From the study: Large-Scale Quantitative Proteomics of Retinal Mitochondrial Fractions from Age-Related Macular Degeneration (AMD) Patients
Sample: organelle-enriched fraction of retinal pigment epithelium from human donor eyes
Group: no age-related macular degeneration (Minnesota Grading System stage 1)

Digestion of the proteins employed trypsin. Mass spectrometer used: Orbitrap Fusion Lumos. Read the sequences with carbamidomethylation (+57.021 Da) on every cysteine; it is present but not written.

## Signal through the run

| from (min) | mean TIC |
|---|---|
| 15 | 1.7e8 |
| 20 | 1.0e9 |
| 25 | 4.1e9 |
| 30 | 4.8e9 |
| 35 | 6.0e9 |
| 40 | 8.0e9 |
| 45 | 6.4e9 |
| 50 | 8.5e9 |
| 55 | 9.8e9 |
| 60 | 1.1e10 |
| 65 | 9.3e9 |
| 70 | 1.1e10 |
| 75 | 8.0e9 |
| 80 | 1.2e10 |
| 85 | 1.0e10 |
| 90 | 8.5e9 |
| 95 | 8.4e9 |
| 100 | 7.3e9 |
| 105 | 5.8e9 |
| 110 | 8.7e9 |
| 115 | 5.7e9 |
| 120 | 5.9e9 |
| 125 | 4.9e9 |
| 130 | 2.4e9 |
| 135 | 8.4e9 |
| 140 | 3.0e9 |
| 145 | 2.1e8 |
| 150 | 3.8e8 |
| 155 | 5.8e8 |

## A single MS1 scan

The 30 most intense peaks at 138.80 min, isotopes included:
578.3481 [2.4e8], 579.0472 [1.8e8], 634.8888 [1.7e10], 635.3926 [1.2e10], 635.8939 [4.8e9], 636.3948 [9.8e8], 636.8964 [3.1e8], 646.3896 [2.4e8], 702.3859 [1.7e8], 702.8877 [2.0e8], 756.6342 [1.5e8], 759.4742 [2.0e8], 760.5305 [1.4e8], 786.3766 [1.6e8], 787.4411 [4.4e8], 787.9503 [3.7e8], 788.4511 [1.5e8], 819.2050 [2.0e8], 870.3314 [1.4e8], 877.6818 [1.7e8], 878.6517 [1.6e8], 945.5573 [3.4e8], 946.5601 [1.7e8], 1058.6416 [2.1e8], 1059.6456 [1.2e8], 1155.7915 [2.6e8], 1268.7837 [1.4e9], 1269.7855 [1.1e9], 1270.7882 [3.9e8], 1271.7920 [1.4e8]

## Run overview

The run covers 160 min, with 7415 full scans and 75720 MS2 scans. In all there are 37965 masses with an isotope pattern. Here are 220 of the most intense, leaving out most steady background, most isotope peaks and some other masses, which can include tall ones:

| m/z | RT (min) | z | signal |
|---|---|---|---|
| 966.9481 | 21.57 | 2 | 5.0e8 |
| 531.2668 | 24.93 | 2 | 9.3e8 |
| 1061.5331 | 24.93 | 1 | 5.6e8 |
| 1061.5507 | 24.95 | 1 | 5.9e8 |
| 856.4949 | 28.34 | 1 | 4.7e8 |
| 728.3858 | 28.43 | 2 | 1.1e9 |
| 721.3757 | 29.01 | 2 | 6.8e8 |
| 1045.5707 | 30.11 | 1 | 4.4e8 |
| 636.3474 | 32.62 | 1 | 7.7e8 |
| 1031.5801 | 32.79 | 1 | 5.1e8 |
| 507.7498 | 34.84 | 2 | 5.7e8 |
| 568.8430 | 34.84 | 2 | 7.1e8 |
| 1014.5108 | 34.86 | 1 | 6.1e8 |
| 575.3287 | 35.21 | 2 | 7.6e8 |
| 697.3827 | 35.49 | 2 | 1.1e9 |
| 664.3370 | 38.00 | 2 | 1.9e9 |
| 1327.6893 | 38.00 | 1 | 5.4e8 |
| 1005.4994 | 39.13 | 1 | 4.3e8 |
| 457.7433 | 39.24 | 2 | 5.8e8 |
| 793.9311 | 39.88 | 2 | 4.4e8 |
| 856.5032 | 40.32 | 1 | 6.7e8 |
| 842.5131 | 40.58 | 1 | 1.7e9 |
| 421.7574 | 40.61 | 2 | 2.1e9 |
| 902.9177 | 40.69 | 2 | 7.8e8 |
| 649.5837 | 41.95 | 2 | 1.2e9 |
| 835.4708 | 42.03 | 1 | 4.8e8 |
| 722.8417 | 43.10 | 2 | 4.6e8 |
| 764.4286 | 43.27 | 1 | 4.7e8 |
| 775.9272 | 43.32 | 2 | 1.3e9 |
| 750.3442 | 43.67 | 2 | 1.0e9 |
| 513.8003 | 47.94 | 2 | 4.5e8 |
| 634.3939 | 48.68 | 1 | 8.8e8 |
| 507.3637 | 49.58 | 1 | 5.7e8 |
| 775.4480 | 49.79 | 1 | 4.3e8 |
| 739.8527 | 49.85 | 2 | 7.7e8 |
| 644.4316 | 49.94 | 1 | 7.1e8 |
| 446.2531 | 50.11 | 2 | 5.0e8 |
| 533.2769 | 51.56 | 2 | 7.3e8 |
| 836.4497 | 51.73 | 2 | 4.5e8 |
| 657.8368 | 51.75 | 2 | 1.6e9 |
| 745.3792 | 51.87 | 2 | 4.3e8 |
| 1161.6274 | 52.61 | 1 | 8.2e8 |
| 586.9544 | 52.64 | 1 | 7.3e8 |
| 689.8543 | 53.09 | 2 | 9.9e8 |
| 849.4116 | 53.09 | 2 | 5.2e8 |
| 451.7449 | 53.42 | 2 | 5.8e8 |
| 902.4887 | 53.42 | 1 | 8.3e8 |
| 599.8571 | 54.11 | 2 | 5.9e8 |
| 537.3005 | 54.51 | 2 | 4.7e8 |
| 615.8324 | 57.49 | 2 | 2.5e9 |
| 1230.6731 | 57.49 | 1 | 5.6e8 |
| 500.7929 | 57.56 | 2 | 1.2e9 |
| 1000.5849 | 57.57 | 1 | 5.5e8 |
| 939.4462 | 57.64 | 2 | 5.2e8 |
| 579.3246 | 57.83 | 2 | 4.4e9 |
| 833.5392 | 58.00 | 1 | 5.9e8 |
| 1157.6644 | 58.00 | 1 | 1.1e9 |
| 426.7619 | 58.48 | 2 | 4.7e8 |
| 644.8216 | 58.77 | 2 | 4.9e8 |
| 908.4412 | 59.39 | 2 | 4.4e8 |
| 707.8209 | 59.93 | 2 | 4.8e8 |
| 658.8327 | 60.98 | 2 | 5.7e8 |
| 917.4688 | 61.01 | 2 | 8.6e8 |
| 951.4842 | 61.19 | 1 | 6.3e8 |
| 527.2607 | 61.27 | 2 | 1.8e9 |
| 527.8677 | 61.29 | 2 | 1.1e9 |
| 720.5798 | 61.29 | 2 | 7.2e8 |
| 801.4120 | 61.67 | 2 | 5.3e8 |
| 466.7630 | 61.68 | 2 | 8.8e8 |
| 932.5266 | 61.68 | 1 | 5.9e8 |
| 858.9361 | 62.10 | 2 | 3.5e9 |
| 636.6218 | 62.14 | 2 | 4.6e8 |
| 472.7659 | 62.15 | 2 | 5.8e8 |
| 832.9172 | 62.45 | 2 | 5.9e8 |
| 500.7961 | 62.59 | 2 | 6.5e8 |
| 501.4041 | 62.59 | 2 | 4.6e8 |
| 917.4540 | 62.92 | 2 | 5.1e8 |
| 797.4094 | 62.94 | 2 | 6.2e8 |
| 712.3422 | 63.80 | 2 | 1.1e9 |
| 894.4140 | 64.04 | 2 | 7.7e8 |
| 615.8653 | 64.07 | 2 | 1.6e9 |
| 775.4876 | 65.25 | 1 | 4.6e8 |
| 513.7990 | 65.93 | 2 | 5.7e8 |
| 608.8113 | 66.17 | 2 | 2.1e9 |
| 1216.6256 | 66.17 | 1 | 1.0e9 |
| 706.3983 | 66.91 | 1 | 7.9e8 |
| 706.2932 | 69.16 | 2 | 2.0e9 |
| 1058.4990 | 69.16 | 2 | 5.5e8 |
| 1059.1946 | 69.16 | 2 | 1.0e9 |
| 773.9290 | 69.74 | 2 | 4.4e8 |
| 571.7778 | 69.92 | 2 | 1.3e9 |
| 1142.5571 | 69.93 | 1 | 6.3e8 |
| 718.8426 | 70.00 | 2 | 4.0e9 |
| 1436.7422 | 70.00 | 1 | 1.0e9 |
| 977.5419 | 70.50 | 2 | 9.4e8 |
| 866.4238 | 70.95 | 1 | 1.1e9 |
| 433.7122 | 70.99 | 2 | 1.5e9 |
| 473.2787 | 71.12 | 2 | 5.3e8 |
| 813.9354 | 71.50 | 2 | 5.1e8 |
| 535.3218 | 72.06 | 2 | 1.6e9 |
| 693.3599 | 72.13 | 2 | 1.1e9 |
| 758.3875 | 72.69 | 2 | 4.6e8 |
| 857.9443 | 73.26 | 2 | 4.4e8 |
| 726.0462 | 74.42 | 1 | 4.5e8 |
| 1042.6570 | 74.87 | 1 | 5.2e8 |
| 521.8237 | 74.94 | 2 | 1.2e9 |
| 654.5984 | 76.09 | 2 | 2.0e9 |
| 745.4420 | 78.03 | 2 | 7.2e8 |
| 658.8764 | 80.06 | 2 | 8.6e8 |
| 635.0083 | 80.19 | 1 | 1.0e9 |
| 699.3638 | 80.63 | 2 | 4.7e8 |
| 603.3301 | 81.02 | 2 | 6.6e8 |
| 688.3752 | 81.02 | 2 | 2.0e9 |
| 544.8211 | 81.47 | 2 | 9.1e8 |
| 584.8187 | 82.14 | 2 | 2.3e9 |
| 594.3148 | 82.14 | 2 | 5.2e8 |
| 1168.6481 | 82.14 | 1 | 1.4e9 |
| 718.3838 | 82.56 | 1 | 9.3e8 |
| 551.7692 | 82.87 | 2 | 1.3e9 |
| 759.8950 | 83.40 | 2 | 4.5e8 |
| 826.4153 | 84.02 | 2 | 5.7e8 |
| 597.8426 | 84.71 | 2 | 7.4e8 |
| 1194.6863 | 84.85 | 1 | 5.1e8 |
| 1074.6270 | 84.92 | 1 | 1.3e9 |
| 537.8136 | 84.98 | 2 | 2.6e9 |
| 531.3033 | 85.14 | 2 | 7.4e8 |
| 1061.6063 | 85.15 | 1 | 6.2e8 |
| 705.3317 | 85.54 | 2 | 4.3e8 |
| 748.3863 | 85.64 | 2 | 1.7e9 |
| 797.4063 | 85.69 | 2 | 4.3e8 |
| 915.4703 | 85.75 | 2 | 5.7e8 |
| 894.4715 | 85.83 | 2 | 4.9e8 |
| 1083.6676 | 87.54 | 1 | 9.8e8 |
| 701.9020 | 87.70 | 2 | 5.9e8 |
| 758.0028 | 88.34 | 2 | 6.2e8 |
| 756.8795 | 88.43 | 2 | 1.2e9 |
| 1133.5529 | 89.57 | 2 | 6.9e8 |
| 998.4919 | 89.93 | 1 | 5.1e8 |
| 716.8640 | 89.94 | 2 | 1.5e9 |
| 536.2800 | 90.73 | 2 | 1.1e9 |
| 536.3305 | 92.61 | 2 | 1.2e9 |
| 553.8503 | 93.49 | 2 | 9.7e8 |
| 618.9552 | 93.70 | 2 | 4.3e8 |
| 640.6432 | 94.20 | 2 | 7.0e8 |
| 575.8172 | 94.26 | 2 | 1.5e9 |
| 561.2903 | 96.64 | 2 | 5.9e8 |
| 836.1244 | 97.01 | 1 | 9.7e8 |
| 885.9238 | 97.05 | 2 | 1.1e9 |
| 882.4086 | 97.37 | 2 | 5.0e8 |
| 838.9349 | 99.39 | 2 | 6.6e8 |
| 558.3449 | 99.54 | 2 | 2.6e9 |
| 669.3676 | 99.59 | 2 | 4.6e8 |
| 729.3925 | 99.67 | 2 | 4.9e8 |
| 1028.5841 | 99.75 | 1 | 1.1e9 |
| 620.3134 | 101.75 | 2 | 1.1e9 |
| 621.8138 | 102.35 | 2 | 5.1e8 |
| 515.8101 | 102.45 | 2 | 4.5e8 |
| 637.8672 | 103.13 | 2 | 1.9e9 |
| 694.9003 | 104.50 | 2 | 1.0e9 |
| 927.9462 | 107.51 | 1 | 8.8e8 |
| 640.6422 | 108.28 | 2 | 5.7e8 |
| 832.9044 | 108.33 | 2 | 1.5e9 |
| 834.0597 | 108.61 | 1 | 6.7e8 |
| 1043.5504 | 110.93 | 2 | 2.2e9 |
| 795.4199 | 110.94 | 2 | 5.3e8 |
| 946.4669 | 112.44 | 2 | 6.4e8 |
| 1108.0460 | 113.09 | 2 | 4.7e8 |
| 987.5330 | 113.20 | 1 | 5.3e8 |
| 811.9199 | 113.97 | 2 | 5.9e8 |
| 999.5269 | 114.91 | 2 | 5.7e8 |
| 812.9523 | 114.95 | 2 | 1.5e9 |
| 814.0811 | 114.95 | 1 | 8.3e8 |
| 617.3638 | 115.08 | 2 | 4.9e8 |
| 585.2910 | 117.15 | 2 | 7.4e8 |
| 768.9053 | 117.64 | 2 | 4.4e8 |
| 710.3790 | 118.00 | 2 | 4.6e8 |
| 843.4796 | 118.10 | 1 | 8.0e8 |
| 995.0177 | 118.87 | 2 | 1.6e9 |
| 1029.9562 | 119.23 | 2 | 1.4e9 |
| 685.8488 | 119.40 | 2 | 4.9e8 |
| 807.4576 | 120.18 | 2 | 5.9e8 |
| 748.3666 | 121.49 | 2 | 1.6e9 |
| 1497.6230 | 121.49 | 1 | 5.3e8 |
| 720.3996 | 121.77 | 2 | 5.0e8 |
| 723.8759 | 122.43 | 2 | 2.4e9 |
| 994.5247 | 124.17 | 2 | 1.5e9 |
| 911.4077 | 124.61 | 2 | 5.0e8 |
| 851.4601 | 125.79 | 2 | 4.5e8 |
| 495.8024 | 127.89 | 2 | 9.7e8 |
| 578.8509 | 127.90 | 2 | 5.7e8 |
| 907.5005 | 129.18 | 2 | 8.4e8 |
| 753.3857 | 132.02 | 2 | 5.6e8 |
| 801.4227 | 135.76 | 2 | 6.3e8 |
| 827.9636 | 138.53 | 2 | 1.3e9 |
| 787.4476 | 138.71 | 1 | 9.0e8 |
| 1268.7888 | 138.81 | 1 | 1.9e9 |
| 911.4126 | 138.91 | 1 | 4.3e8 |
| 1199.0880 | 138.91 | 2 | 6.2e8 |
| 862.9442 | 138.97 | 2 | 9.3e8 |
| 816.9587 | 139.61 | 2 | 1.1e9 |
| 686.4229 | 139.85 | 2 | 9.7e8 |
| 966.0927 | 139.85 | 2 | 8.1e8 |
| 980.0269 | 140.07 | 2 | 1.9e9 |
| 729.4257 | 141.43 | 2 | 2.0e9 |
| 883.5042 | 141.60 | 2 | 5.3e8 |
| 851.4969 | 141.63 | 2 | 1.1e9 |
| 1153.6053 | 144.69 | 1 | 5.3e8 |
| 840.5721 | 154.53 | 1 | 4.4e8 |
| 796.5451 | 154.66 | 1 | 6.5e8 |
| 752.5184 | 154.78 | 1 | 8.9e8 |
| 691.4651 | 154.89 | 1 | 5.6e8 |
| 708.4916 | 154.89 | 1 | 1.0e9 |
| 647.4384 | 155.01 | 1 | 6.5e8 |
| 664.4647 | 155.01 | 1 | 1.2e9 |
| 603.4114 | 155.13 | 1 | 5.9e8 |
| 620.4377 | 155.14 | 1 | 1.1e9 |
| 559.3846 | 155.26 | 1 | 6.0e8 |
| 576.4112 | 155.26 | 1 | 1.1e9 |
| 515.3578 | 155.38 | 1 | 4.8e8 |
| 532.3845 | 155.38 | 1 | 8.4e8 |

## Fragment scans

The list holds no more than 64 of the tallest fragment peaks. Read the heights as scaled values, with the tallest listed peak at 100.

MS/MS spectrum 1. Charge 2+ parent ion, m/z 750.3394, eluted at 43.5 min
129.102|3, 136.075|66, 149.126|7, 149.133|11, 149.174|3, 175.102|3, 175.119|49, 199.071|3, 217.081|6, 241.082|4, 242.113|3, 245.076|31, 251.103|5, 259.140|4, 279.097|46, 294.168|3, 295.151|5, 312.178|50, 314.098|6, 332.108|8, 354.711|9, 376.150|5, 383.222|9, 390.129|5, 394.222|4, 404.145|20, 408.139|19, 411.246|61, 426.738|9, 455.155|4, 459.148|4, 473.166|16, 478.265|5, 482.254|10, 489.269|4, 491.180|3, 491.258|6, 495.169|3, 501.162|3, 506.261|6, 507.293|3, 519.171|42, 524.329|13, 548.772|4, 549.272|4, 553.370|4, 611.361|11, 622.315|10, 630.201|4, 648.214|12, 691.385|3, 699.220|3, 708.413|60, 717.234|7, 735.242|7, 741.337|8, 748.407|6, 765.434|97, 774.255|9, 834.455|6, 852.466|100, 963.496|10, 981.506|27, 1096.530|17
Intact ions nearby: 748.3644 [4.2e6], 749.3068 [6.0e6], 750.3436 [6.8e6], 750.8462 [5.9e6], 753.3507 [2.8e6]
Suggested sequence: (-17.03)-QEYDESGPSIVHR
Assignment confidence: confident
Alternatives: -
Protein: Actin, cytoplasmic 1 (ACTB, P60709) (or a close relative)
Fragment annotation:
ion	m/z
y1 +R	175.119
y2 +H	312.178
y3 +V	411.246
y4 +I	524.329
y5 +S	611.361
y6 +P	708.413
y6 2+	354.711
y7 +G	765.434
y7 2+	383.222
y8 +S	852.466
y8 2+	426.738
y9 +E	981.506
y9 2+	491.258
y10 +D	1096.530
y10 2+	548.772
b2 +(-17.03)-QE	241.082
b3 +Y	404.145
b4 +D	519.171
b5 +E	648.214
b6 +S	735.242
y2-H2O	294.168
y2-NH3	295.151
y3-NH3	394.222
y6-NH3	691.385
y7-NH3	748.407
y8-H2O	834.455
y9-H2O	963.496
y9-H2O 2+	482.254
b4-H2O	501.162
b5-H2O	630.201
b6-H2O	717.234
b7-H2O	774.255
a3	376.150
a4	491.180
p-H2O 2+	741.337
ES-H2O internal	199.071
ES internal	217.081
SGP internal	242.113
DE internal	245.076
YD-CO internal	251.103
YD internal	279.097
DES-H2O internal	314.098
DES internal	332.108
EYD-H2O internal	390.129
EYD internal	408.139
YDES internal	495.169
Imm-Y	136.075
y10 2+ isotope	549.272

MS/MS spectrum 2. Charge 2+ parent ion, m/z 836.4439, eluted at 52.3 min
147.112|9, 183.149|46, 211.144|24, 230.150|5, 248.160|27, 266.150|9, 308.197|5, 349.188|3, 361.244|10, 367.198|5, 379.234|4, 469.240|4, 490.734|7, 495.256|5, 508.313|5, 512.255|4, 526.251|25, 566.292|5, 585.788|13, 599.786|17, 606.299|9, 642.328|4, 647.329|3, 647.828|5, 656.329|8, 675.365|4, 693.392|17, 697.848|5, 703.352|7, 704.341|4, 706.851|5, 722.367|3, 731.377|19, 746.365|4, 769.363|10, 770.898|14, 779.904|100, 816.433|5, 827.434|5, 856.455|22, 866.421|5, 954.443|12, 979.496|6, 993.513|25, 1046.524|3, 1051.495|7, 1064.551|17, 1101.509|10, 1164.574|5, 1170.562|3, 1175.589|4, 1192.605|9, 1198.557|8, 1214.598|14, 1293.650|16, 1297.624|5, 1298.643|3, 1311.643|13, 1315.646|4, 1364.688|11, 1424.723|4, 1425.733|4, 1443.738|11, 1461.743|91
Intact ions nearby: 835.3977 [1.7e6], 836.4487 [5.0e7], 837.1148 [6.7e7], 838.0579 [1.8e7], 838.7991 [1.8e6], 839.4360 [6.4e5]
Suggested sequence: LPPATQAHYGGAFLTK
Assignment confidence: confident
Alternatives: -
Protein: Retinol dehydrogenase 5 (RDH5, Q92781)
Fragment annotation:
ion	m/z
y1 +K	147.112
y2 +T	248.160
y3 +L	361.244
y4 +F	508.313
y7 +GGA	693.392
y8 +Y	856.455
y9 +H	993.513
y10 +A	1064.551
y11 +Q	1192.605
y12 +T	1293.650
y12 2+	647.329
y13 +A	1364.688
y14 +P	1461.743
y14 2+	731.377
y15 2+ +P	779.904
b2 +LP	211.144
b3 +P	308.197
b4 +A	379.234
b8	816.433
b9 +Y	979.496
b12 +GGA	1164.574
b13 +F	1311.643
b13 2+	656.329
b14 +L	1424.723
y2-H2O	230.150
y11-NH3	1175.589
y14-H2O	1443.738
y14-H2O 2+	722.367
y15-H2O 2+	770.898
a2	183.149
p-H2O 2+	827.434
PPA internal	266.150
PPAT internal	367.198
PATQA internal	469.240
PPATQ internal	495.256
PPATQA internal	566.292
PATQAH internal	606.299
y12 2+ isotope	647.828
b14 isotope	1425.733

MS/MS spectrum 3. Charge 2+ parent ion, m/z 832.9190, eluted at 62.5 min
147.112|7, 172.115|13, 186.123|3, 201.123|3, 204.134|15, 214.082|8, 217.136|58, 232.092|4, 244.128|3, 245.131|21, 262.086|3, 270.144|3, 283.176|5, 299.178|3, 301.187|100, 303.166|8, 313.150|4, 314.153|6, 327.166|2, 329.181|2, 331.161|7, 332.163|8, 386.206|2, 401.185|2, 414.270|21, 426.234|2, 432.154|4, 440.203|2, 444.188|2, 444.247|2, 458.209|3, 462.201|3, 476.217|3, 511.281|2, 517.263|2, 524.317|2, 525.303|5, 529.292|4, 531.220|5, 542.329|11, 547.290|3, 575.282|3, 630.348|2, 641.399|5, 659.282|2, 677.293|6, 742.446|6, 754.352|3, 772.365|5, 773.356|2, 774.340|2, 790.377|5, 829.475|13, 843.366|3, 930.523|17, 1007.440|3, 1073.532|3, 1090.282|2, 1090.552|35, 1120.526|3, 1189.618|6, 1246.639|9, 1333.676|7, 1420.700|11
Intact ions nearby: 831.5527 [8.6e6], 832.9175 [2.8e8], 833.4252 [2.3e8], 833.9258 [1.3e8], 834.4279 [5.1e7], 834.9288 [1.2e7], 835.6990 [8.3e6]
Suggested sequence: MLSSGVCTSTVQLPGK
Assignment confidence: confident
Alternatives: -
Protein: Retinol dehydrogenase 11 (RDH11, Q8TC12)
Fragment annotation:
ion	m/z
y1 +K	147.112
y2 +G	204.134
y3 +P	301.187
y4 +L	414.270
y5 +Q	542.329
y6 +V	641.399
y7 +T	742.446
y8 +S	829.475
y9 +T	930.523
y10 +C	1090.552
y11 +V	1189.618
y12 +G	1246.639
y13 +S	1333.676
y14 +S	1420.700
b2 +ML	245.131
b3 +S	332.163
b5 +SG	476.217
b6 +V	575.282
y2-H2O	186.123
y3-H2O	283.176
y5-NH3	525.303
y10-NH3	1073.532
b3-H2O	314.153
b4-H2O	401.185
b5-H2O	458.209
a2	217.136
a6	547.290
LS internal	201.123
SSG-H2O internal	214.082
SSG internal	232.092
SGV internal	244.128
CT internal	262.086
TVQ internal	329.181
SSGV internal	331.161

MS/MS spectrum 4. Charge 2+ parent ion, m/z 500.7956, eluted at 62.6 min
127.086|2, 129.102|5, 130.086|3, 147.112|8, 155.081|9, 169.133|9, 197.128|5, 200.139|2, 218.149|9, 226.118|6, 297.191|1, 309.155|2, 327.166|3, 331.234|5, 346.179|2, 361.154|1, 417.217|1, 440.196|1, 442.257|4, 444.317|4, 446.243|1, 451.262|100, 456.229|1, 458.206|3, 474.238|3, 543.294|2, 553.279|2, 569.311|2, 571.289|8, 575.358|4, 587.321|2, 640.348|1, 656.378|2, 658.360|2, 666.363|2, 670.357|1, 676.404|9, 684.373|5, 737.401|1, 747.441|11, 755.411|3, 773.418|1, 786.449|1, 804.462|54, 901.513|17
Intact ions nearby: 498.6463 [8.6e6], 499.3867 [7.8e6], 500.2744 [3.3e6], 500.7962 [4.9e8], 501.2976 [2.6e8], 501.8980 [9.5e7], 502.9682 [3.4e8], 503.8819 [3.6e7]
Suggested sequence: VPGATMLLAK
Assignment confidence: confident
Alternatives: -
Protein: Methylmalonate-semialdehyde/malonate-semialdehyde dehydrogenase [acylating], mitochondrial (ALDH6A1, Q02252)
Fragment annotation:
ion	m/z
y1 +K	147.112
y2 +A	218.149
y3 +L	331.234
y4 +L	444.317
y5 +M	575.358
y6 +T	676.404
y7 +A	747.441
y8 +G	804.462
y9 +P	901.513
y9 2+	451.262
b2 +VP	197.128
b7	670.357
y1-H2O	129.102
y1-NH3	130.086
y2-H2O	200.139
y8-H2O	786.449
y9-H2O 2+	442.257
a2	169.133
PG-CO internal	127.086
PG internal	155.081
PGA internal	226.118
PGAT internal	327.166
TML internal	346.179
GATM internal	361.154
ATML internal	417.217
PGATM internal	458.206
PGATML internal	571.289

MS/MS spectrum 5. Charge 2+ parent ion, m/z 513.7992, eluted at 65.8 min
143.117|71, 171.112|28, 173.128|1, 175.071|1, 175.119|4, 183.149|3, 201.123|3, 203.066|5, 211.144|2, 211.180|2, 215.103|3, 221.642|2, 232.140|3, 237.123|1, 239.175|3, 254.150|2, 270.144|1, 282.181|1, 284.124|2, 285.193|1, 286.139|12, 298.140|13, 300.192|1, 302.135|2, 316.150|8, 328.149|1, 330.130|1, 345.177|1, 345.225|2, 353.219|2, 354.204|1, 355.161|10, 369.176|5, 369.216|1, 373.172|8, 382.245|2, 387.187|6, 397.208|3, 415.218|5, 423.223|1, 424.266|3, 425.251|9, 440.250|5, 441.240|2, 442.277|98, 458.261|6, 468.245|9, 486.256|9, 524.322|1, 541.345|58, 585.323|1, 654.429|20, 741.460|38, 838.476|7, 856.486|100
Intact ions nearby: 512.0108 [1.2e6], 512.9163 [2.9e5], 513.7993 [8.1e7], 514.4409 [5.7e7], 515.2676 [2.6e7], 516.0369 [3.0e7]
Suggested sequence: AVDSLVPIGR
Assignment confidence: confident
Alternatives: -
Protein: ATP synthase F(1) complex subunit alpha, mitochondrial (ATP5F1A, P25705)
Fragment annotation:
ion	m/z
y1 +R	175.119
y2 +G	232.140
y3 +I	345.225
y4 +P	442.277
y5 +V	541.345
y6 +L	654.429
y7 +S	741.460
y8 +D	856.486
b2 +AV	171.112
b3 +D	286.139
b4 +S	373.172
b5 +L	486.256
b6 +V	585.323
y4-H2O	424.266
y4-NH3	425.251
y5-NH3	524.322
y8-H2O	838.476
b4-H2O	355.161
b5-H2O	468.245
a2	143.117
a4	345.177
a5	458.261
SL-CO internal	173.128
DS-CO internal	175.071
PI-CO internal	183.149
SL internal	201.123
DS internal	203.066
PI internal	211.144
VD internal	215.103
SLV-H2O internal	282.181
VDS-H2O internal	284.124
DSL-H2O internal	298.140
SLV internal	300.192
VDS internal	302.135
DSL internal	316.150
VDSL internal	415.218

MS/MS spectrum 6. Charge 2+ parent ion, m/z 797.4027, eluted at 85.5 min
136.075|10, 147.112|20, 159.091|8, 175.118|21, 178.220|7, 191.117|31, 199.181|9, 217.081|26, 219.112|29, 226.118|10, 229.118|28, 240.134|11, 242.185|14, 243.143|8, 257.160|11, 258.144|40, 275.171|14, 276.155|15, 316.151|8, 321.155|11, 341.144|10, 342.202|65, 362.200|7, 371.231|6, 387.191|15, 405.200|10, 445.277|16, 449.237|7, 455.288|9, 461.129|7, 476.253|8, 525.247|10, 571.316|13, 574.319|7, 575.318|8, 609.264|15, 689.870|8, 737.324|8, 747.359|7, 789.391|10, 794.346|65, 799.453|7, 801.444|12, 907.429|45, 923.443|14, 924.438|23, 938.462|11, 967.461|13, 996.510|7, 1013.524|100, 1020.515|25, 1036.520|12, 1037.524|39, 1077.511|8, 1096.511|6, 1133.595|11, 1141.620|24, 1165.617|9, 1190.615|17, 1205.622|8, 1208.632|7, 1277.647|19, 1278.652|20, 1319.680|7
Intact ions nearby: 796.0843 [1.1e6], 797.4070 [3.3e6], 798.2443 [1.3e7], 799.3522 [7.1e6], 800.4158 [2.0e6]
Suggested sequence: TDVNKIEEFLEEK
Assignment confidence: confident
Alternatives: -
Protein: Chloride intracellular channel protein 6 (CLIC6, Q96NY7)
Fragment annotation:
ion	m/z
y1 +K	147.112
y2 +E	276.155
y3 +E	405.200
y7	923.443
y8 +I	1036.520
y10 +NK	1278.652
b2 +TD	217.081
b3 +V	316.151
y2-H2O	258.144
y3-H2O	387.191

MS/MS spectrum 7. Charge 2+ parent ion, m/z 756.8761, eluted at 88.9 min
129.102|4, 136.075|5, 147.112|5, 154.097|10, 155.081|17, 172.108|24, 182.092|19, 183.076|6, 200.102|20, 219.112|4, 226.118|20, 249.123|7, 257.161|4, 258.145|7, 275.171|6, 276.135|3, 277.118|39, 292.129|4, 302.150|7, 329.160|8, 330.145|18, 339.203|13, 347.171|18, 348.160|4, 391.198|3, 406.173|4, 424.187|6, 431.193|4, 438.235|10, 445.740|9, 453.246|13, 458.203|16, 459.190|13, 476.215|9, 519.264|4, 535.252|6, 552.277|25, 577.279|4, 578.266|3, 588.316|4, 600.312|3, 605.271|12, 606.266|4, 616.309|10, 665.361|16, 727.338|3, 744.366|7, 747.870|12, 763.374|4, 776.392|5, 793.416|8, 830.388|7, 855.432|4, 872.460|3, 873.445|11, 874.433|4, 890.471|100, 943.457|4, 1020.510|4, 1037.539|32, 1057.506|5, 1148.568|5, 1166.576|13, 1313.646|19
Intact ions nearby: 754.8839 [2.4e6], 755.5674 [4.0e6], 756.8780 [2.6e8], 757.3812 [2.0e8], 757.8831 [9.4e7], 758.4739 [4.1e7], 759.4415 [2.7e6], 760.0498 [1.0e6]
Suggested sequence: QAFEFPQINYQK
Assignment confidence: confident
Alternatives: -
Protein: Retinoid isomerohydrolase (RPE65, Q16518)
Fragment annotation:
ion	m/z
y1 +K	147.112
y2 +Q	275.171
y3 +Y	438.235
y4 +N	552.277
y5 +I	665.361
y6 +Q	793.416
y7 +P	890.471
y7 2+	445.740
y8 +F	1037.539
y9 +E	1166.576
y10 +F	1313.646
b2 +QA	200.102
b3 +F	347.171
b4 +E	476.215
y1-H2O	129.102
y2-H2O	257.161
y2-NH3	258.145
y4-NH3	535.252
y6-NH3	776.392
y7-NH3	873.445
y8-NH3	1020.510
y9-H2O	1148.568
b2-H2O	182.092
b2-NH3	183.076
b3-H2O	329.160
b3-NH3	330.145
b4-H2O	458.203
b4-NH3	459.190
b5-H2O	605.271
b7-H2O	830.388
b8-H2O	943.457
b9-H2O	1057.506
a2	172.108
p-H2O 2+	747.870
AF internal	219.112
PQ internal	226.118
FE-CO internal	249.123
FE internal	277.118
YQ internal	292.129
PQI internal	339.203
INY internal	391.198
NYQ internal	406.173
FEF internal	424.187
PQIN internal	453.246
PQINY internal	616.309
PQINYQ internal	744.366
Imm-Y	136.075

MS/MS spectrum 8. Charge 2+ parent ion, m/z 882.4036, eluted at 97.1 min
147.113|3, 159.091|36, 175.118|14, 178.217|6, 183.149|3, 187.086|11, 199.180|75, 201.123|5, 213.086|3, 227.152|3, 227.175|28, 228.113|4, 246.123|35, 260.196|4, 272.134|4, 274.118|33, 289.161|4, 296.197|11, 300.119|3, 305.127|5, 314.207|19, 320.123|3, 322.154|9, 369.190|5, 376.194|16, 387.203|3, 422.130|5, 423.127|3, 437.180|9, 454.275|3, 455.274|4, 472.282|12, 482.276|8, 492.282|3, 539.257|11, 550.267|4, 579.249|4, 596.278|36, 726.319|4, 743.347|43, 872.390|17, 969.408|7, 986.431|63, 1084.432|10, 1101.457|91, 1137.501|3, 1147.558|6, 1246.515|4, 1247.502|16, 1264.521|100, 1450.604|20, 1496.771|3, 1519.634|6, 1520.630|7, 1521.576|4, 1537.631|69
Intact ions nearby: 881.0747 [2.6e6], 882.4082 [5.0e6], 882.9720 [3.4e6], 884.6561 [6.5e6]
Suggested sequence: LISWYDNEFGYSNR
Assignment confidence: confident
Alternatives: -
Protein: Glyceraldehyde-3-phosphate dehydrogenase (GAPDH, P04406)
Fragment annotation:
ion	m/z
y1 +R	175.118
y2 +N	289.161
y3 +S	376.194
y4 +Y	539.257
y5 +G	596.278
y6 +F	743.347
y7 +E	872.390
y8 +N	986.431
y9 +D	1101.457
y10 +Y	1264.521
y11 +W	1450.604
y12 +S	1537.631
b2 +LI	227.175
b3 +S	314.207
y2-NH3	272.134
y5-NH3	579.249
y6-NH3	726.319
y8-NH3	969.408
y9-NH3	1084.432
y10-H2O	1246.515
y10-NH3	1247.502
y12-H2O	1519.634
b3-H2O	296.197
b4-H2O	482.276
a2	199.180
IS internal	201.123
SW-CO internal	246.123
SW internal	274.118
ISW-H2O internal	369.190
ISW internal	387.203
SWY internal	437.180
ISWY internal	550.267
Imm-W	159.091
y12-H2O isotope	1520.630

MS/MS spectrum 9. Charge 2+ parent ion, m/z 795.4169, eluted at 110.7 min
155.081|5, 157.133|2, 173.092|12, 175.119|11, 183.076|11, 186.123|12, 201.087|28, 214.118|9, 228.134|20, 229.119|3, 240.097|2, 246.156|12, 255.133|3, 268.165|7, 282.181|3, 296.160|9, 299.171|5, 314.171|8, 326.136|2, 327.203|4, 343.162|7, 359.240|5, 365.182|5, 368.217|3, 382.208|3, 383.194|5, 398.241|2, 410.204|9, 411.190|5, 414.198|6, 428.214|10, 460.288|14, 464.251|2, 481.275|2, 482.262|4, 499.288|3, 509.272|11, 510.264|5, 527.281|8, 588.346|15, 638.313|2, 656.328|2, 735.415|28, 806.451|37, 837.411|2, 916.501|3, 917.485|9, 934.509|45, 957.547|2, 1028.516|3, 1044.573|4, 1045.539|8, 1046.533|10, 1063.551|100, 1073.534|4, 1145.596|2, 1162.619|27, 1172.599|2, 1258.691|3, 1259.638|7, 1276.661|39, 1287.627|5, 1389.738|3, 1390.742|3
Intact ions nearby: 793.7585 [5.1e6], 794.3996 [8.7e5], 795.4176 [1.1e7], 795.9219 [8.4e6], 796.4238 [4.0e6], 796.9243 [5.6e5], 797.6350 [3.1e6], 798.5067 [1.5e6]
Suggested sequence: EAINVEQAFQTIAR
Assignment confidence: confident
Alternatives: -
Protein: Ras-related protein Rab-7a (RAB7A, P51149)
Fragment annotation:
ion	m/z
y1 +R	175.119
y2 +A	246.156
y3 +I	359.240
y4 +T	460.288
y5 +Q	588.346
y6 +F	735.415
y7 +A	806.451
y8 +Q	934.509
y9 +E	1063.551
y10 +V	1162.619
y11 +N	1276.661
y12 +I	1389.738
b2 +EA	201.087
b3 +I	314.171
b4 +N	428.214
b5 +V	527.281
b6 +E	656.328
y8-H2O	916.501
y8-NH3	917.485
y9-H2O	1045.539
y9-NH3	1046.533
y10-NH3	1145.596
y11-NH3	1259.638
b2-H2O	183.076
b3-H2O	296.160
b4-H2O	410.204
b4-NH3	411.190
b5-H2O	509.272
b6-H2O	638.313
b8-H2O	837.411
a2	173.092
a5	499.288
NV-CO internal	186.123
NV internal	214.118
IN internal	228.134
VE internal	229.119
AIN internal	299.171
INV internal	327.203
NVE internal	343.162
AINV internal	398.241
y12 isotope	1390.742

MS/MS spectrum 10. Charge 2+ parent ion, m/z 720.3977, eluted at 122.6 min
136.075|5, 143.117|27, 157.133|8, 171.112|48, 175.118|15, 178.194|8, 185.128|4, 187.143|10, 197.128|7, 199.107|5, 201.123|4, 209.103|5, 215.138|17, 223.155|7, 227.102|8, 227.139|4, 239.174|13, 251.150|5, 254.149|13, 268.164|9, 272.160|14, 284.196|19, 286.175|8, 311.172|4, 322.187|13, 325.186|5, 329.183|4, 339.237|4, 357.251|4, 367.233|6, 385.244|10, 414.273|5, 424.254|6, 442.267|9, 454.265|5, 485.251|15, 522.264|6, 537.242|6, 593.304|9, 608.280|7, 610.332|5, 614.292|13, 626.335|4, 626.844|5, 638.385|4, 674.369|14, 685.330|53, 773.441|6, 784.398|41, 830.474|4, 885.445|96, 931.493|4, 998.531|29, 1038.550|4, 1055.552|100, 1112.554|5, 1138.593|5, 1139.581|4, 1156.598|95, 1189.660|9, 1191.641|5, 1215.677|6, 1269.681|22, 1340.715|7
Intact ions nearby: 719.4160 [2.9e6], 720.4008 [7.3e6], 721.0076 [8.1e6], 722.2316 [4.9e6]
Suggested sequence: VALTGLTVAEYFR
Assignment confidence: confident
Alternatives: -
Protein: ATP synthase F(1) complex subunit beta, mitochondrial (ATP5F1B, P06576)
Fragment annotation:
ion	m/z
y1 +R	175.118
y2 +F	322.187
y3 +Y	485.251
y4 +E	614.292
y5 +A	685.330
y6 +V	784.398
y7 +T	885.445
y8 +L	998.531
y9 +G	1055.552
y10 +T	1156.598
y11 +L	1269.681
y12 +A	1340.715
b2 +VA	171.112
b3 +L	284.196
b4 +T	385.244
b5 +G	442.267
y10-H2O	1138.593
y10-NH3	1139.581
y11-H2O 2+	626.335
b4-H2O	367.233
b5-H2O	424.254
b7-H2O	638.385
a2	143.117
a4	357.251
a5	414.273
AL-CO internal	157.133
AL internal	185.128
LT-CO internal	187.143
LT-H2O internal	197.128
TV internal	201.123
LT internal	215.138
LTG-H2O internal	254.149
ALT-H2O internal	268.164
LTG internal	272.160
ALT internal	286.175
Imm-Y	136.075

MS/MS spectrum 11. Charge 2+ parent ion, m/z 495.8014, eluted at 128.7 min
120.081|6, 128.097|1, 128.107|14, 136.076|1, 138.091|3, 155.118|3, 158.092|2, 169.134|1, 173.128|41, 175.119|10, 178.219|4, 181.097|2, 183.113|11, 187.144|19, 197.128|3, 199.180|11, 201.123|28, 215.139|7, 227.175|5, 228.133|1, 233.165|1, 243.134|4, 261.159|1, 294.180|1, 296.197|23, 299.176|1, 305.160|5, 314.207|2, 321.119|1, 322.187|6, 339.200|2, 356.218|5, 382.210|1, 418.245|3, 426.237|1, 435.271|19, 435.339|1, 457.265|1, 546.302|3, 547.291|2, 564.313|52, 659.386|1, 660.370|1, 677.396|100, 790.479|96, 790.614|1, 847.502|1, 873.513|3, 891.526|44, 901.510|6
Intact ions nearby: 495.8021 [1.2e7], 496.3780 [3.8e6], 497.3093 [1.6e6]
Suggested sequence: VTILELFR
Assignment confidence: confident
Alternatives: -
Protein: Solute carrier family 2, facilitated glucose transporter member 1 (SLC2A1, P11166)
Fragment annotation:
ion	m/z
y1 +R	175.119
y2 +F	322.187
y3 +L	435.271
y4 +E	564.313
y5 +L	677.396
y5 2+	339.200
y6 +I	790.479
y7 +T	891.526
b2 +VT	201.123
b3 +I	314.207
y1-NH3	158.092
y2-NH3	305.160
y3-NH3	418.245
y4-H2O	546.302
y4-NH3	547.291
y5-H2O	659.386
y5-NH3	660.370
y7-H2O	873.513
b2-H2O	183.113
b3-H2O	296.197
a2	173.128
TI-CO internal	187.144
TI-H2O internal	197.128
IL-CO internal	199.180
TI internal	215.139
IL internal	227.175
LF-CO internal	233.165
LE internal	243.134
LF internal	261.159
ILE internal	356.218
TILE internal	457.265
Imm-F	120.081

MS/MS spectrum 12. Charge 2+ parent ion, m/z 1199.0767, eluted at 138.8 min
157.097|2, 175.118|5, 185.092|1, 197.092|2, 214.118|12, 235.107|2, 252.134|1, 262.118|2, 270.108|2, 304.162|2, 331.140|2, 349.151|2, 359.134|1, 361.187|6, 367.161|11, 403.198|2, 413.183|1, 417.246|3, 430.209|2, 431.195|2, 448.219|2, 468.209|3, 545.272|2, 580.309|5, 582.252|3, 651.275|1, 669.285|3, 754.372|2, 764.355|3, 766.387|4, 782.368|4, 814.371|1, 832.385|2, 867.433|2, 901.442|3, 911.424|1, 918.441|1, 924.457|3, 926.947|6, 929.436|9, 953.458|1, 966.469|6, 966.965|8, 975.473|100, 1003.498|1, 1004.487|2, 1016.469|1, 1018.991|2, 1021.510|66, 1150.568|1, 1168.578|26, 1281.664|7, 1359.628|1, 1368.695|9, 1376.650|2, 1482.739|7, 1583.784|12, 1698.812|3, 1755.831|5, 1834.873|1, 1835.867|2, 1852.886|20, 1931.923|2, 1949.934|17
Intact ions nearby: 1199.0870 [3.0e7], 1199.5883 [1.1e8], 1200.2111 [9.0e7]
Suggested sequence: VNFSPPGDTNSLFPGTWYLER
Assignment confidence: confident
Alternatives: -
Protein: Hydroxymethylglutaryl-CoA synthase, mitochondrial (HMGCS2, P54868)
Fragment annotation:
ion	m/z
y1 +R	175.118
y2 +E	304.162
y3 +L	417.246
y4 +Y	580.309
y5 +W	766.387
y6 +T	867.433
y7 +G	924.457
y8 +P	1021.510
y9 +F	1168.578
y10 +L	1281.664
y11 +S	1368.695
y12 +N	1482.739
y13 +T	1583.784
y14 +D	1698.812
y15 +G	1755.831
y16 +P	1852.886
y16 2+	926.947
y17 +P	1949.934
y17 2+	975.473
y18 2+ +S	1018.991
b2 +VN	214.118
b3 +F	361.187
b4 +S	448.219
b5 +P	545.272
b8 +PGD	814.371
b13	1376.650
y8-H2O	1003.498
y8-NH3	1004.487
y9-H2O	1150.568
y16-H2O	1834.873
y16-NH3	1835.867
y16-NH3 2+	918.441
y17-H2O	1931.923
y17-H2O 2+	966.469
y17-NH3 2+	966.965
b2-NH3	197.092
b4-H2O	430.209
b4-NH3	431.195
b13-NH3	1359.628
SP-CO internal	157.097
SP internal	185.092
FS internal	235.107
PPG internal	252.134
NF internal	262.118
PGD internal	270.108
NFS-H2O internal	331.140
NFS internal	349.151
PPGD internal	367.161
FPGT internal	403.198
PPGDT internal	468.209
PPGDTN internal	582.252

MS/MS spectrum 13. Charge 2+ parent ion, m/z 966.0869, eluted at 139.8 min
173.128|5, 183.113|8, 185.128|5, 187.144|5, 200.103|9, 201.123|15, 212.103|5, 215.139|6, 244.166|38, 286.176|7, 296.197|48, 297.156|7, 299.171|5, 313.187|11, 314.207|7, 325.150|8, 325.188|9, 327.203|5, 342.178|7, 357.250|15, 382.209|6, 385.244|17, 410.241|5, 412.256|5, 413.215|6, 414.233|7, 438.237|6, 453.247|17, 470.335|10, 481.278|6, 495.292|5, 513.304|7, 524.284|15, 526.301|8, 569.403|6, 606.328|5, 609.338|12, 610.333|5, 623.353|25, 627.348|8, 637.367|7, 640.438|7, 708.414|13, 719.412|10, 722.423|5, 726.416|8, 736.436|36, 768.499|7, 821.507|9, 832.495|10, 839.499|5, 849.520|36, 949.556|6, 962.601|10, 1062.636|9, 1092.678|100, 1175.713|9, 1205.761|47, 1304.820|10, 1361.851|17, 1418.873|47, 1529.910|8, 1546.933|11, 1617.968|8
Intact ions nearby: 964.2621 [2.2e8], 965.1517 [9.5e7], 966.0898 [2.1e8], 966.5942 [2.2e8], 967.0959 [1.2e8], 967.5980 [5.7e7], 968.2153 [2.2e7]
Suggested sequence: VTIAQGGVLPNIQAVLLPK
Assignment confidence: confident
Alternatives: -
Protein: Histone H2A type 1-A (H2AC1, Q96QV6) (or a close relative)
Fragment annotation:
ion	m/z
y2 +PK	244.166
y3 +L	357.250
y4 +L	470.335
y5 +V	569.403
y6 +A	640.438
y7 +Q	768.499
y10 +PNI	1092.678
y11 +L	1205.761
y12 +V	1304.820
y13 +G	1361.851
y14 +G	1418.873
y15 +Q	1546.933
y16 +A	1617.968
b2 +VT	201.123
b3 +I	314.207
b4 +A	385.244
b5 +Q	513.304
b7 +GG	627.348
b8 +V	726.416
b9 +L	839.499
y15-NH3	1529.910
b2-H2O	183.113
b3-H2O	296.197
b5-H2O	495.292
b7-H2O	609.338
a2	173.128
IA internal	185.128
TI-CO internal	187.144
AQ internal	200.103
PN internal	212.103
TI internal	215.139
TIA internal	286.176
QAV internal	299.171
IAQ internal	313.187
LPN internal	325.188
GGVL internal	327.203
QGGV internal	342.178
IQAV internal	412.256
TIAQ internal	414.233
PNIQ internal	453.247
PNIQA internal	524.284
PNIQAV internal	623.353

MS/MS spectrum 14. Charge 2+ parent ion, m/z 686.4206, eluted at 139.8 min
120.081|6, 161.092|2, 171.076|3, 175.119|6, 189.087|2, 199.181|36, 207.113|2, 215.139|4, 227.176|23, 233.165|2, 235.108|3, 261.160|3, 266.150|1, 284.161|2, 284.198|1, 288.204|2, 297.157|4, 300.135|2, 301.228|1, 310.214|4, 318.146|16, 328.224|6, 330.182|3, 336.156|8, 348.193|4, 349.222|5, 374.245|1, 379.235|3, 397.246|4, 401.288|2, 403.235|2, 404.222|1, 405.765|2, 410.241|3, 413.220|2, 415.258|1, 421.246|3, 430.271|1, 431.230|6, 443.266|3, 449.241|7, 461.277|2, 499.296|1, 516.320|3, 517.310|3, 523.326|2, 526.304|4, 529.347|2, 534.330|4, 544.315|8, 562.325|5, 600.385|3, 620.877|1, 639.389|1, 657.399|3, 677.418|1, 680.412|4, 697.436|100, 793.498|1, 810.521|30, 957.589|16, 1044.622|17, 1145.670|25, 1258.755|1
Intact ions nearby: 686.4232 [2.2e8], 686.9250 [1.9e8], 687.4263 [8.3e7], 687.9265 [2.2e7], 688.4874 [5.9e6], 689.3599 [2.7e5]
Suggested sequence: LLTSFLPAQLLR
Assignment confidence: confident
Alternatives: -
Protein: Amino acid transporter heavy chain SLC3A2 (SLC3A2, P08195)
Fragment annotation:
ion	m/z
y1 +R	175.119
y2 +L	288.204
y3 +L	401.288
y4 +Q	529.347
y5 +A	600.385
y6 +P	697.436
y6 2+	349.222
y7 +L	810.521
y7 2+	405.765
y8 +F	957.589
y9 +S	1044.622
y10 +T	1145.670
y11 +L	1258.755
b2 +LL	227.176
b3 +T	328.224
b4 +S	415.258
b5 +F	562.325
y6-NH3	680.412
y7-NH3	793.498
y11-H2O 2+	620.877
b3-H2O	310.214
b4-H2O	397.246
b5-H2O	544.315
b6-H2O	657.399
a2	199.181
a5	534.330
p-H2O 2+	677.418
TS-CO internal	161.092
TS-H2O internal	171.076
TS internal	189.087
SF-CO internal	207.113
LT internal	215.139
FL-CO internal	233.165
SF internal	235.108
FL internal	261.160
PAQ internal	297.157
TSF-H2O internal	318.146
SFL-H2O internal	330.182
TSF internal	336.156
SFL internal	348.193
LPAQ internal	410.241
LTSF internal	449.241
PAQLL internal	523.326
Imm-F	120.081

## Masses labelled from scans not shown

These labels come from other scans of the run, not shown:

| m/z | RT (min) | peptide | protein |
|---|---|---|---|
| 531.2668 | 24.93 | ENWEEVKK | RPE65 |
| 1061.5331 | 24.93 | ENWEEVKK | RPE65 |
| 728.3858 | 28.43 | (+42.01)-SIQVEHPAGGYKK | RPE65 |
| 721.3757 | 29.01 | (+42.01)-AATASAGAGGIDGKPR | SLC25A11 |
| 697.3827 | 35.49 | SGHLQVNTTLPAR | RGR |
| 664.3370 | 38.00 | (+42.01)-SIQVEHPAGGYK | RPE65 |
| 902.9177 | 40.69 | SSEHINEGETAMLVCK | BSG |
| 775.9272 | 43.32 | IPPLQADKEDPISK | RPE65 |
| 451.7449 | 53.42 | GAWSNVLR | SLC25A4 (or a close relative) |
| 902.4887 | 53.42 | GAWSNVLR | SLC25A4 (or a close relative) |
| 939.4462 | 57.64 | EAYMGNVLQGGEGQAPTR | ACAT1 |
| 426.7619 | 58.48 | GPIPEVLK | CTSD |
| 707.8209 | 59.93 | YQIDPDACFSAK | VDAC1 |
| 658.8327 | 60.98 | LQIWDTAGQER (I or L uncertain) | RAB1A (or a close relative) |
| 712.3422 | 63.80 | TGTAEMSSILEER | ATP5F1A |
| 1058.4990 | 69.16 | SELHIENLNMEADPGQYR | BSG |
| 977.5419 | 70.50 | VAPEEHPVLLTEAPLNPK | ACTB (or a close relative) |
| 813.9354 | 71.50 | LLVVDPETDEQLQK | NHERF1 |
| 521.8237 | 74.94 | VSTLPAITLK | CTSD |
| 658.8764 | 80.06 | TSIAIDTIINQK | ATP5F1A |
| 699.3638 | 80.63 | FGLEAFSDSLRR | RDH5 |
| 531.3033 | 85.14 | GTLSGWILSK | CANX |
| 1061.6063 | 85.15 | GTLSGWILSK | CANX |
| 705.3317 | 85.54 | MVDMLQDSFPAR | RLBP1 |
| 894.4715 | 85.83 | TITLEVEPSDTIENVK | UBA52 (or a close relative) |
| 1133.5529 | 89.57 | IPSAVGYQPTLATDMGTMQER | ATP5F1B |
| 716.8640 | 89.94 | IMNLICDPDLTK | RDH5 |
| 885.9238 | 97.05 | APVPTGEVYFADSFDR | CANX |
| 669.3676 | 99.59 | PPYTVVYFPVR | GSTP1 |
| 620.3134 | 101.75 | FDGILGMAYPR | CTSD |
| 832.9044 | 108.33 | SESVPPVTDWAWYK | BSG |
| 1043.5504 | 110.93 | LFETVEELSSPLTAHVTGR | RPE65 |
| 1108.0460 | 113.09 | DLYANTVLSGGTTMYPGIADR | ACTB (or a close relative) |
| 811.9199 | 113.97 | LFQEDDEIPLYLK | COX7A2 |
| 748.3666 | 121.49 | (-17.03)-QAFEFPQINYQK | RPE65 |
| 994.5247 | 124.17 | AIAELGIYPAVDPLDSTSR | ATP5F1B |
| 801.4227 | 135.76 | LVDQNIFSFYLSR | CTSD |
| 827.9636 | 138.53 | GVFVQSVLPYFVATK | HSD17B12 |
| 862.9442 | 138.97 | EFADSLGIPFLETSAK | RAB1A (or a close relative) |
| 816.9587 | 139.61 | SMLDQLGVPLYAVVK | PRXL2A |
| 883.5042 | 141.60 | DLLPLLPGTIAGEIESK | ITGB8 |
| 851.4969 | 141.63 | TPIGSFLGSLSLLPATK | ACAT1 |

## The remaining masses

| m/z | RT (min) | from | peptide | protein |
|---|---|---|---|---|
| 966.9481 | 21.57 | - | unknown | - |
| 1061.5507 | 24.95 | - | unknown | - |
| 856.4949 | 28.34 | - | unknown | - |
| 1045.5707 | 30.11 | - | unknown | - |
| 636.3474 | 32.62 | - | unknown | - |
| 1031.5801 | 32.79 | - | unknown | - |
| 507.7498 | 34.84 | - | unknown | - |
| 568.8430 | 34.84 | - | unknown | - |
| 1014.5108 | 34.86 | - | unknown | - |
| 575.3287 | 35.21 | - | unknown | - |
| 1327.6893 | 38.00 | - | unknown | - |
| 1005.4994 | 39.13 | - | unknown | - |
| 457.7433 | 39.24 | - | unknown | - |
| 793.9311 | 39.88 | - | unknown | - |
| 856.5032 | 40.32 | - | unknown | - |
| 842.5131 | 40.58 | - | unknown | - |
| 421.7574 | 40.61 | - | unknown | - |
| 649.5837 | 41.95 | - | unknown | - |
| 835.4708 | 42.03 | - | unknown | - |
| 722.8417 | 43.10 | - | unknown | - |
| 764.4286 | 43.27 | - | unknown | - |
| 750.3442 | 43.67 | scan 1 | (-17.03)-QEYDESGPSIVHR | ACTB (or a close relative) |
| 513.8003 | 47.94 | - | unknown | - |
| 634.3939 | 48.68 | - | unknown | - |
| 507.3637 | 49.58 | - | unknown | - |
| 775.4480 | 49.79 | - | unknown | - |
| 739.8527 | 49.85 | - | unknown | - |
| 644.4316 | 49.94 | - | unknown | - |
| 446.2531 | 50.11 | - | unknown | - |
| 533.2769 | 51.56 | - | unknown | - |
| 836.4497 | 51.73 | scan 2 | LPPATQAHYGGAFLTK | RDH5 |
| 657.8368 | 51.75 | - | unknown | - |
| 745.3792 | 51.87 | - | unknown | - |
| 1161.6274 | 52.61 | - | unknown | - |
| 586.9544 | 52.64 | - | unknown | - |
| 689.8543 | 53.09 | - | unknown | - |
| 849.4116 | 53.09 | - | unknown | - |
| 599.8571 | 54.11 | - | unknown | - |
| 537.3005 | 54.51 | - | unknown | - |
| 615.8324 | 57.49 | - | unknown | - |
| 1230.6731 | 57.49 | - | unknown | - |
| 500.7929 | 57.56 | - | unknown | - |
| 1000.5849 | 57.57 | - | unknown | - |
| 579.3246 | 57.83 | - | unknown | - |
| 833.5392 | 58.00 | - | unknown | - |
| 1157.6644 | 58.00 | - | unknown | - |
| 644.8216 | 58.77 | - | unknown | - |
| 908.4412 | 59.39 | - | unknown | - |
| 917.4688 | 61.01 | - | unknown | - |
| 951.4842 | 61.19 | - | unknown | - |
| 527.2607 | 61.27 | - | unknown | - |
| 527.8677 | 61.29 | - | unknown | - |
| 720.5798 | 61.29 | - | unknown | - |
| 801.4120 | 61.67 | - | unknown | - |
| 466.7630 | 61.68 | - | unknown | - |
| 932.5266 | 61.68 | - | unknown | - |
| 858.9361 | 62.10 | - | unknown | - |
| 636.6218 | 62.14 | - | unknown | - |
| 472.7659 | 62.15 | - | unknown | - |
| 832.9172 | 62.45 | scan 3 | MLSSGVCTSTVQLPGK | RDH11 |
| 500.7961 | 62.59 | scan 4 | VPGATMLLAK | ALDH6A1 |
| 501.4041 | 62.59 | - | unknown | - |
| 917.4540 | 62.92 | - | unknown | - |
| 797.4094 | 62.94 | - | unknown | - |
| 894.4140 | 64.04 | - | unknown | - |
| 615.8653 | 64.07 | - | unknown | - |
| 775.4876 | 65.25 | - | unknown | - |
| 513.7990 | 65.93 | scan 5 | AVDSLVPIGR | ATP5F1A |
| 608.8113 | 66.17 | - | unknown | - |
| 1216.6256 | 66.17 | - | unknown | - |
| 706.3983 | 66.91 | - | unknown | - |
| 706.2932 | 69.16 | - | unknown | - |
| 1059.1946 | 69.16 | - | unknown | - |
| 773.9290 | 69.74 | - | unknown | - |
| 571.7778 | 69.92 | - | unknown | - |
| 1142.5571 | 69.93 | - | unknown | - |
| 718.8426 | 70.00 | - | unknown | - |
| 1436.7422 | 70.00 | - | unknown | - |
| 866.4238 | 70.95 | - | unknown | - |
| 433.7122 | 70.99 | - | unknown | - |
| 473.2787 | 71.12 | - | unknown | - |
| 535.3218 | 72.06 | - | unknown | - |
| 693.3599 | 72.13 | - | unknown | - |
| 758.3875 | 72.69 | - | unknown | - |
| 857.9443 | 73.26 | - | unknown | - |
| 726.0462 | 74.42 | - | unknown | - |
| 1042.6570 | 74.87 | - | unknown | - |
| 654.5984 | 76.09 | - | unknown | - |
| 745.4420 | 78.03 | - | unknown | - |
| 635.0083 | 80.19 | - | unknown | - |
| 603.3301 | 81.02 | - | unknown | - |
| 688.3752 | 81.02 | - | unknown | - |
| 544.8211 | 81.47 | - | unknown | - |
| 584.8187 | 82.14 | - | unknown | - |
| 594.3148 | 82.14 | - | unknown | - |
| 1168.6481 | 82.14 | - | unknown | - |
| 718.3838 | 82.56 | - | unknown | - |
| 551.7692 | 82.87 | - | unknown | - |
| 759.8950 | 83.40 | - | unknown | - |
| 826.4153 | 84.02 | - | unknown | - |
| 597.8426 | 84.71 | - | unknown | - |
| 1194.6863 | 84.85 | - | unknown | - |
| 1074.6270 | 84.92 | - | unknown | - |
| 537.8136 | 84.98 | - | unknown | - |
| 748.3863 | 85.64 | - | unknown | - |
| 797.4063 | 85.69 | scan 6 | TDVNKIEEFLEEK | CLIC6 |
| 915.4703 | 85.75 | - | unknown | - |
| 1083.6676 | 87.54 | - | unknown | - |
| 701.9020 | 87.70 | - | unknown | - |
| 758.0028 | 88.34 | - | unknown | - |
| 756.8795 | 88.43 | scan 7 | QAFEFPQINYQK | RPE65 |
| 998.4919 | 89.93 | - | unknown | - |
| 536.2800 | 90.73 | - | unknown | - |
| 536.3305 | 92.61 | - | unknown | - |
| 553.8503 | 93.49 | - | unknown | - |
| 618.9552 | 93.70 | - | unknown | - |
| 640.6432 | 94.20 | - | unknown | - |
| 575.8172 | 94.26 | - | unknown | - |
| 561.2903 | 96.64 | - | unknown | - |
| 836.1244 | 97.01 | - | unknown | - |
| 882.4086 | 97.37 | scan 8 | LISWYDNEFGYSNR | GAPDH |
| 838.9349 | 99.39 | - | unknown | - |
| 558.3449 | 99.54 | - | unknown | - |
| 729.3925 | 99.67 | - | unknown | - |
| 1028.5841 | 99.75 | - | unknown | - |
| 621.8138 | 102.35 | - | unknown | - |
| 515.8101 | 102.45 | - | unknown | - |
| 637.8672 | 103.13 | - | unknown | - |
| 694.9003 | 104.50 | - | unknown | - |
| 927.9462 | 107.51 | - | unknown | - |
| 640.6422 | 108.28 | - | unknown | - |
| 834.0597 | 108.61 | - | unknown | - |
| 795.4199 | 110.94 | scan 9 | EAINVEQAFQTIAR | RAB7A |
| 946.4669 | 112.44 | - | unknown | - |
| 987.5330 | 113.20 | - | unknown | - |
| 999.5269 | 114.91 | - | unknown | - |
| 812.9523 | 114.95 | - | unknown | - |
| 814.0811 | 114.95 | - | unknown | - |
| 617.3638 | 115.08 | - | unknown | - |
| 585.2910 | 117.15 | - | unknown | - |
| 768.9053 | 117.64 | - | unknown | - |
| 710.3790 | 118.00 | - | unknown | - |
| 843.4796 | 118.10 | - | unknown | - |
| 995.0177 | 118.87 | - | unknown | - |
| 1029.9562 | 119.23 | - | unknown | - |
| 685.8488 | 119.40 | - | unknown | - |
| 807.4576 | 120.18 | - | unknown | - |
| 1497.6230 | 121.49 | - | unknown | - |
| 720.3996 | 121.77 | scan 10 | VALTGLTVAEYFR | ATP5F1B |
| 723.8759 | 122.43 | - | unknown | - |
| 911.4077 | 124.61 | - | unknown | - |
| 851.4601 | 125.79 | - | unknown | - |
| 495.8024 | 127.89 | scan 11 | VTILELFR | SLC2A1 |
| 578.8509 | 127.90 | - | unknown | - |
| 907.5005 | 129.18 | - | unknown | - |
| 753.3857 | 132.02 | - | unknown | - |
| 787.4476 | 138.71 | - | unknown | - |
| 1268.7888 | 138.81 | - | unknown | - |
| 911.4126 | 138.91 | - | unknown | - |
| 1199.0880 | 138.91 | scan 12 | VNFSPPGDTNSLFPGTWYLER | HMGCS2 |
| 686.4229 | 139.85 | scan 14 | LLTSFLPAQLLR | SLC3A2 |
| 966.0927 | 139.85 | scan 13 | VTIAQGGVLPNIQAVLLPK | H2AC1 (or a close relative) |
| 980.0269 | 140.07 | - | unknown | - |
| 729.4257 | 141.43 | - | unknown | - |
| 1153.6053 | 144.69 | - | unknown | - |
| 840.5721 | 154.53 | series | likely a PEG-type polymer or detergent, in a series 44.026 Da apart in neutral mass | - |
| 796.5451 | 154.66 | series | likely a PEG-type polymer or detergent, in a series 44.026 Da apart in neutral mass | - |
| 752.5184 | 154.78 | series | likely a PEG-type polymer or detergent, in a series 44.026 Da apart in neutral mass | - |
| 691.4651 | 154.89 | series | likely a PEG-type polymer or detergent, in a series 44.026 Da apart in neutral mass | - |
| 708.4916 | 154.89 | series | likely a PEG-type polymer or detergent, in a series 44.026 Da apart in neutral mass | - |
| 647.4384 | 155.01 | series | likely a PEG-type polymer or detergent, in a series 44.026 Da apart in neutral mass | - |
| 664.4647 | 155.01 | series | likely a PEG-type polymer or detergent, in a series 44.026 Da apart in neutral mass | - |
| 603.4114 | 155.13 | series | likely a PEG-type polymer or detergent, in a series 44.026 Da apart in neutral mass | - |
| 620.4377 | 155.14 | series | likely a PEG-type polymer or detergent, in a series 44.026 Da apart in neutral mass | - |
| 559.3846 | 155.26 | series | likely a PEG-type polymer or detergent, in a series 44.026 Da apart in neutral mass | - |
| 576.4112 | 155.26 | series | likely a PEG-type polymer or detergent, in a series 44.026 Da apart in neutral mass | - |
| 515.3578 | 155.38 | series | likely a PEG-type polymer or detergent, in a series 44.026 Da apart in neutral mass | - |
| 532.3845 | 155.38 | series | likely a PEG-type polymer or detergent, in a series 44.026 Da apart in neutral mass | - |

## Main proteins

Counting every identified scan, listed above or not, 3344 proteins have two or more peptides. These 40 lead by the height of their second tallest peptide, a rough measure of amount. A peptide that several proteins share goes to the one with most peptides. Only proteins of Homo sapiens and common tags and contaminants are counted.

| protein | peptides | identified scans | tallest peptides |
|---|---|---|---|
| Retinoid isomerohydrolase (RPE65, Q16518) | 139 | 482 | 1.7e10 2.2e9 1.9e9 |
| Cathepsin D (CTSD, P07339) | 41 | 127 | 1.2e9 1.1e9 6.3e8 |
| RPE-retinal G protein-coupled receptor (RGR, P47804) | 24 | 116 | 3.7e9 1.1e9 4.0e8 |
| Actin, cytoplasmic 1 (ACTB, P60709) | 58 | 175 | 2.2e9 1.0e9 9.4e8 |
| ATP synthase F(1) complex subunit alpha, mitochondrial (ATP5F1A, P25705) | 56 | 128 | 1.1e9 9.9e8 9.6e8 |
| ATP synthase F(1) complex subunit beta, mitochondrial (ATP5F1B, P06576) | 60 | 178 | 1.5e9 9.8e8 6.9e8 |
| Basigin (BSG, P35613) | 30 | 90 | 1.5e9 7.8e8 6.1e8 |
| Calnexin (CANX, P27824) | 59 | 144 | 1.1e9 7.4e8 3.8e8 |
| Retinol dehydrogenase 5 (RDH5, Q92781) | 49 | 121 | 1.5e9 7.4e8 4.7e8 |
| Ras-related protein Rab-1A (RAB1A, P62820) | 19 | 33 | 9.3e8 5.7e8 1.7e8 |
| Acetyl-CoA acetyltransferase, mitochondrial (ACAT1, P24752) | 40 | 83 | 1.1e9 5.2e8 1.9e8 |
| Glyceraldehyde-3-phosphate dehydrogenase (GAPDH, P04406) | 41 | 92 | 8.9e8 5.0e8 5.1e7 |
| Aspartate aminotransferase, mitochondrial (GOT2, P00505) | 56 | 128 | 1.1e9 4.9e8 3.6e8 |
| Retinol dehydrogenase 11 (RDH11, Q8TC12) | 31 | 58 | 5.9e8 4.7e8 7.0e7 |
| Retinaldehyde-binding protein 1 (RLBP1, P12271) | 36 | 81 | 9.7e8 4.3e8 3.6e8 |
| Mitochondrial 2-oxoglutarate/malate carrier protein (SLC25A11, Q02978) | 21 | 46 | 6.8e8 4.0e8 3.5e8 |
| Chloride intracellular channel protein 6 (CLIC6, Q96NY7) | 52 | 109 | 4.3e8 3.9e8 1.5e8 |
| Ezrin (EZR, P15311) | 51 | 96 | 5.7e8 3.9e8 2.6e8 |
| Glutamate dehydrogenase 1, mitochondrial (GLUD1, P00367) | 49 | 114 | 3.8e8 3.8e8 3.3e8 |
| Methylmalonate-semialdehyde/malonate-semialdehyde dehydrogenase [acylating], mitochondrial (ALDH6A1, Q02252) | 46 | 79 | 6.5e8 3.8e8 3.6e8 |
| Non-selective voltage-gated ion channel VDAC1 (VDAC1, P21796) | 24 | 63 | 4.8e8 3.6e8 2.5e8 |
| ADP/ATP translocase 1 (SLC25A4, P12235) | 35 | 91 | 5.8e8 3.3e8 3.1e8 |
| Amino acid transporter heavy chain SLC3A2 (SLC3A2, P08195) | 48 | 75 | 9.7e8 2.9e8 2.6e8 |
| Retinol dehydrogenase 10 (RDH10, Q8IZV5) | 24 | 58 | 3.8e8 2.8e8 1.9e8 |
| Hydroxymethylglutaryl-CoA synthase, mitochondrial (HMGCS2, P54868) | 35 | 69 | 6.2e8 2.7e8 1.0e8 |
| ATP-binding cassette sub-family D member 3 (ABCD3, P28288) | 46 | 80 | 3.6e8 2.5e8 6.2e7 |
| Aconitate hydratase, mitochondrial (ACO2, Q99798) | 52 | 103 | 3.8e8 2.4e8 1.6e8 |
| Protein disulfide-isomerase A3 (PDIA3, P30101) | 52 | 98 | 6.2e8 2.4e8 2.2e8 |
| Prenylcysteine oxidase 1 (PCYOX1, Q9UHG3) | 34 | 72 | 3.2e8 2.4e8 1.4e8 |
| Keratin, type I cytoskeletal 18 (KRT18, P05783) | 33 | 72 | 2.6e8 2.4e8 1.3e8 |
| Trifunctional enzyme subunit alpha, mitochondrial (HADHA, P40939) | 60 | 118 | 3.2e8 2.3e8 2.2e8 |
| Elongation factor Tu, mitochondrial (TUFM, P49411) | 37 | 61 | 3.3e8 2.3e8 8.0e7 |
| Non-selective voltage-gated ion channel VDAC2 (VDAC2, P45880) | 19 | 40 | 3.8e8 2.3e8 1.3e8 |
| Apoptosis-inducing factor 1, mitochondrial (AIFM1, O95831) | 41 | 77 | 3.9e8 2.1e8 7.3e7 |
| Solute carrier family 25 member 3 (SLC25A3, Q00325) | 23 | 44 | 3.4e8 2.1e8 8.0e7 |
| CDGSH iron-sulfur domain-containing protein 1 (CISD1, Q9NZ45) | 9 | 20 | 2.4e8 2.1e8 1.1e7 |
| Endoplasmic reticulum chaperone BiP (HSPA5, P11021) | 49 | 94 | 2.3e8 2.0e8 1.3e8 |
| Aldehyde dehydrogenase, mitochondrial (ALDH2, P05091) | 35 | 52 | 3.2e8 2.0e8 1.4e8 |
| Peroxiredoxin-like 2A (PRXL2A, Q9BRX8) | 23 | 52 | 1.1e9 2.0e8 1.8e8 |
| Peroxiredoxin-1 (PRDX1, Q06830) | 19 | 32 | 2.6e8 2.0e8 1.1e8 |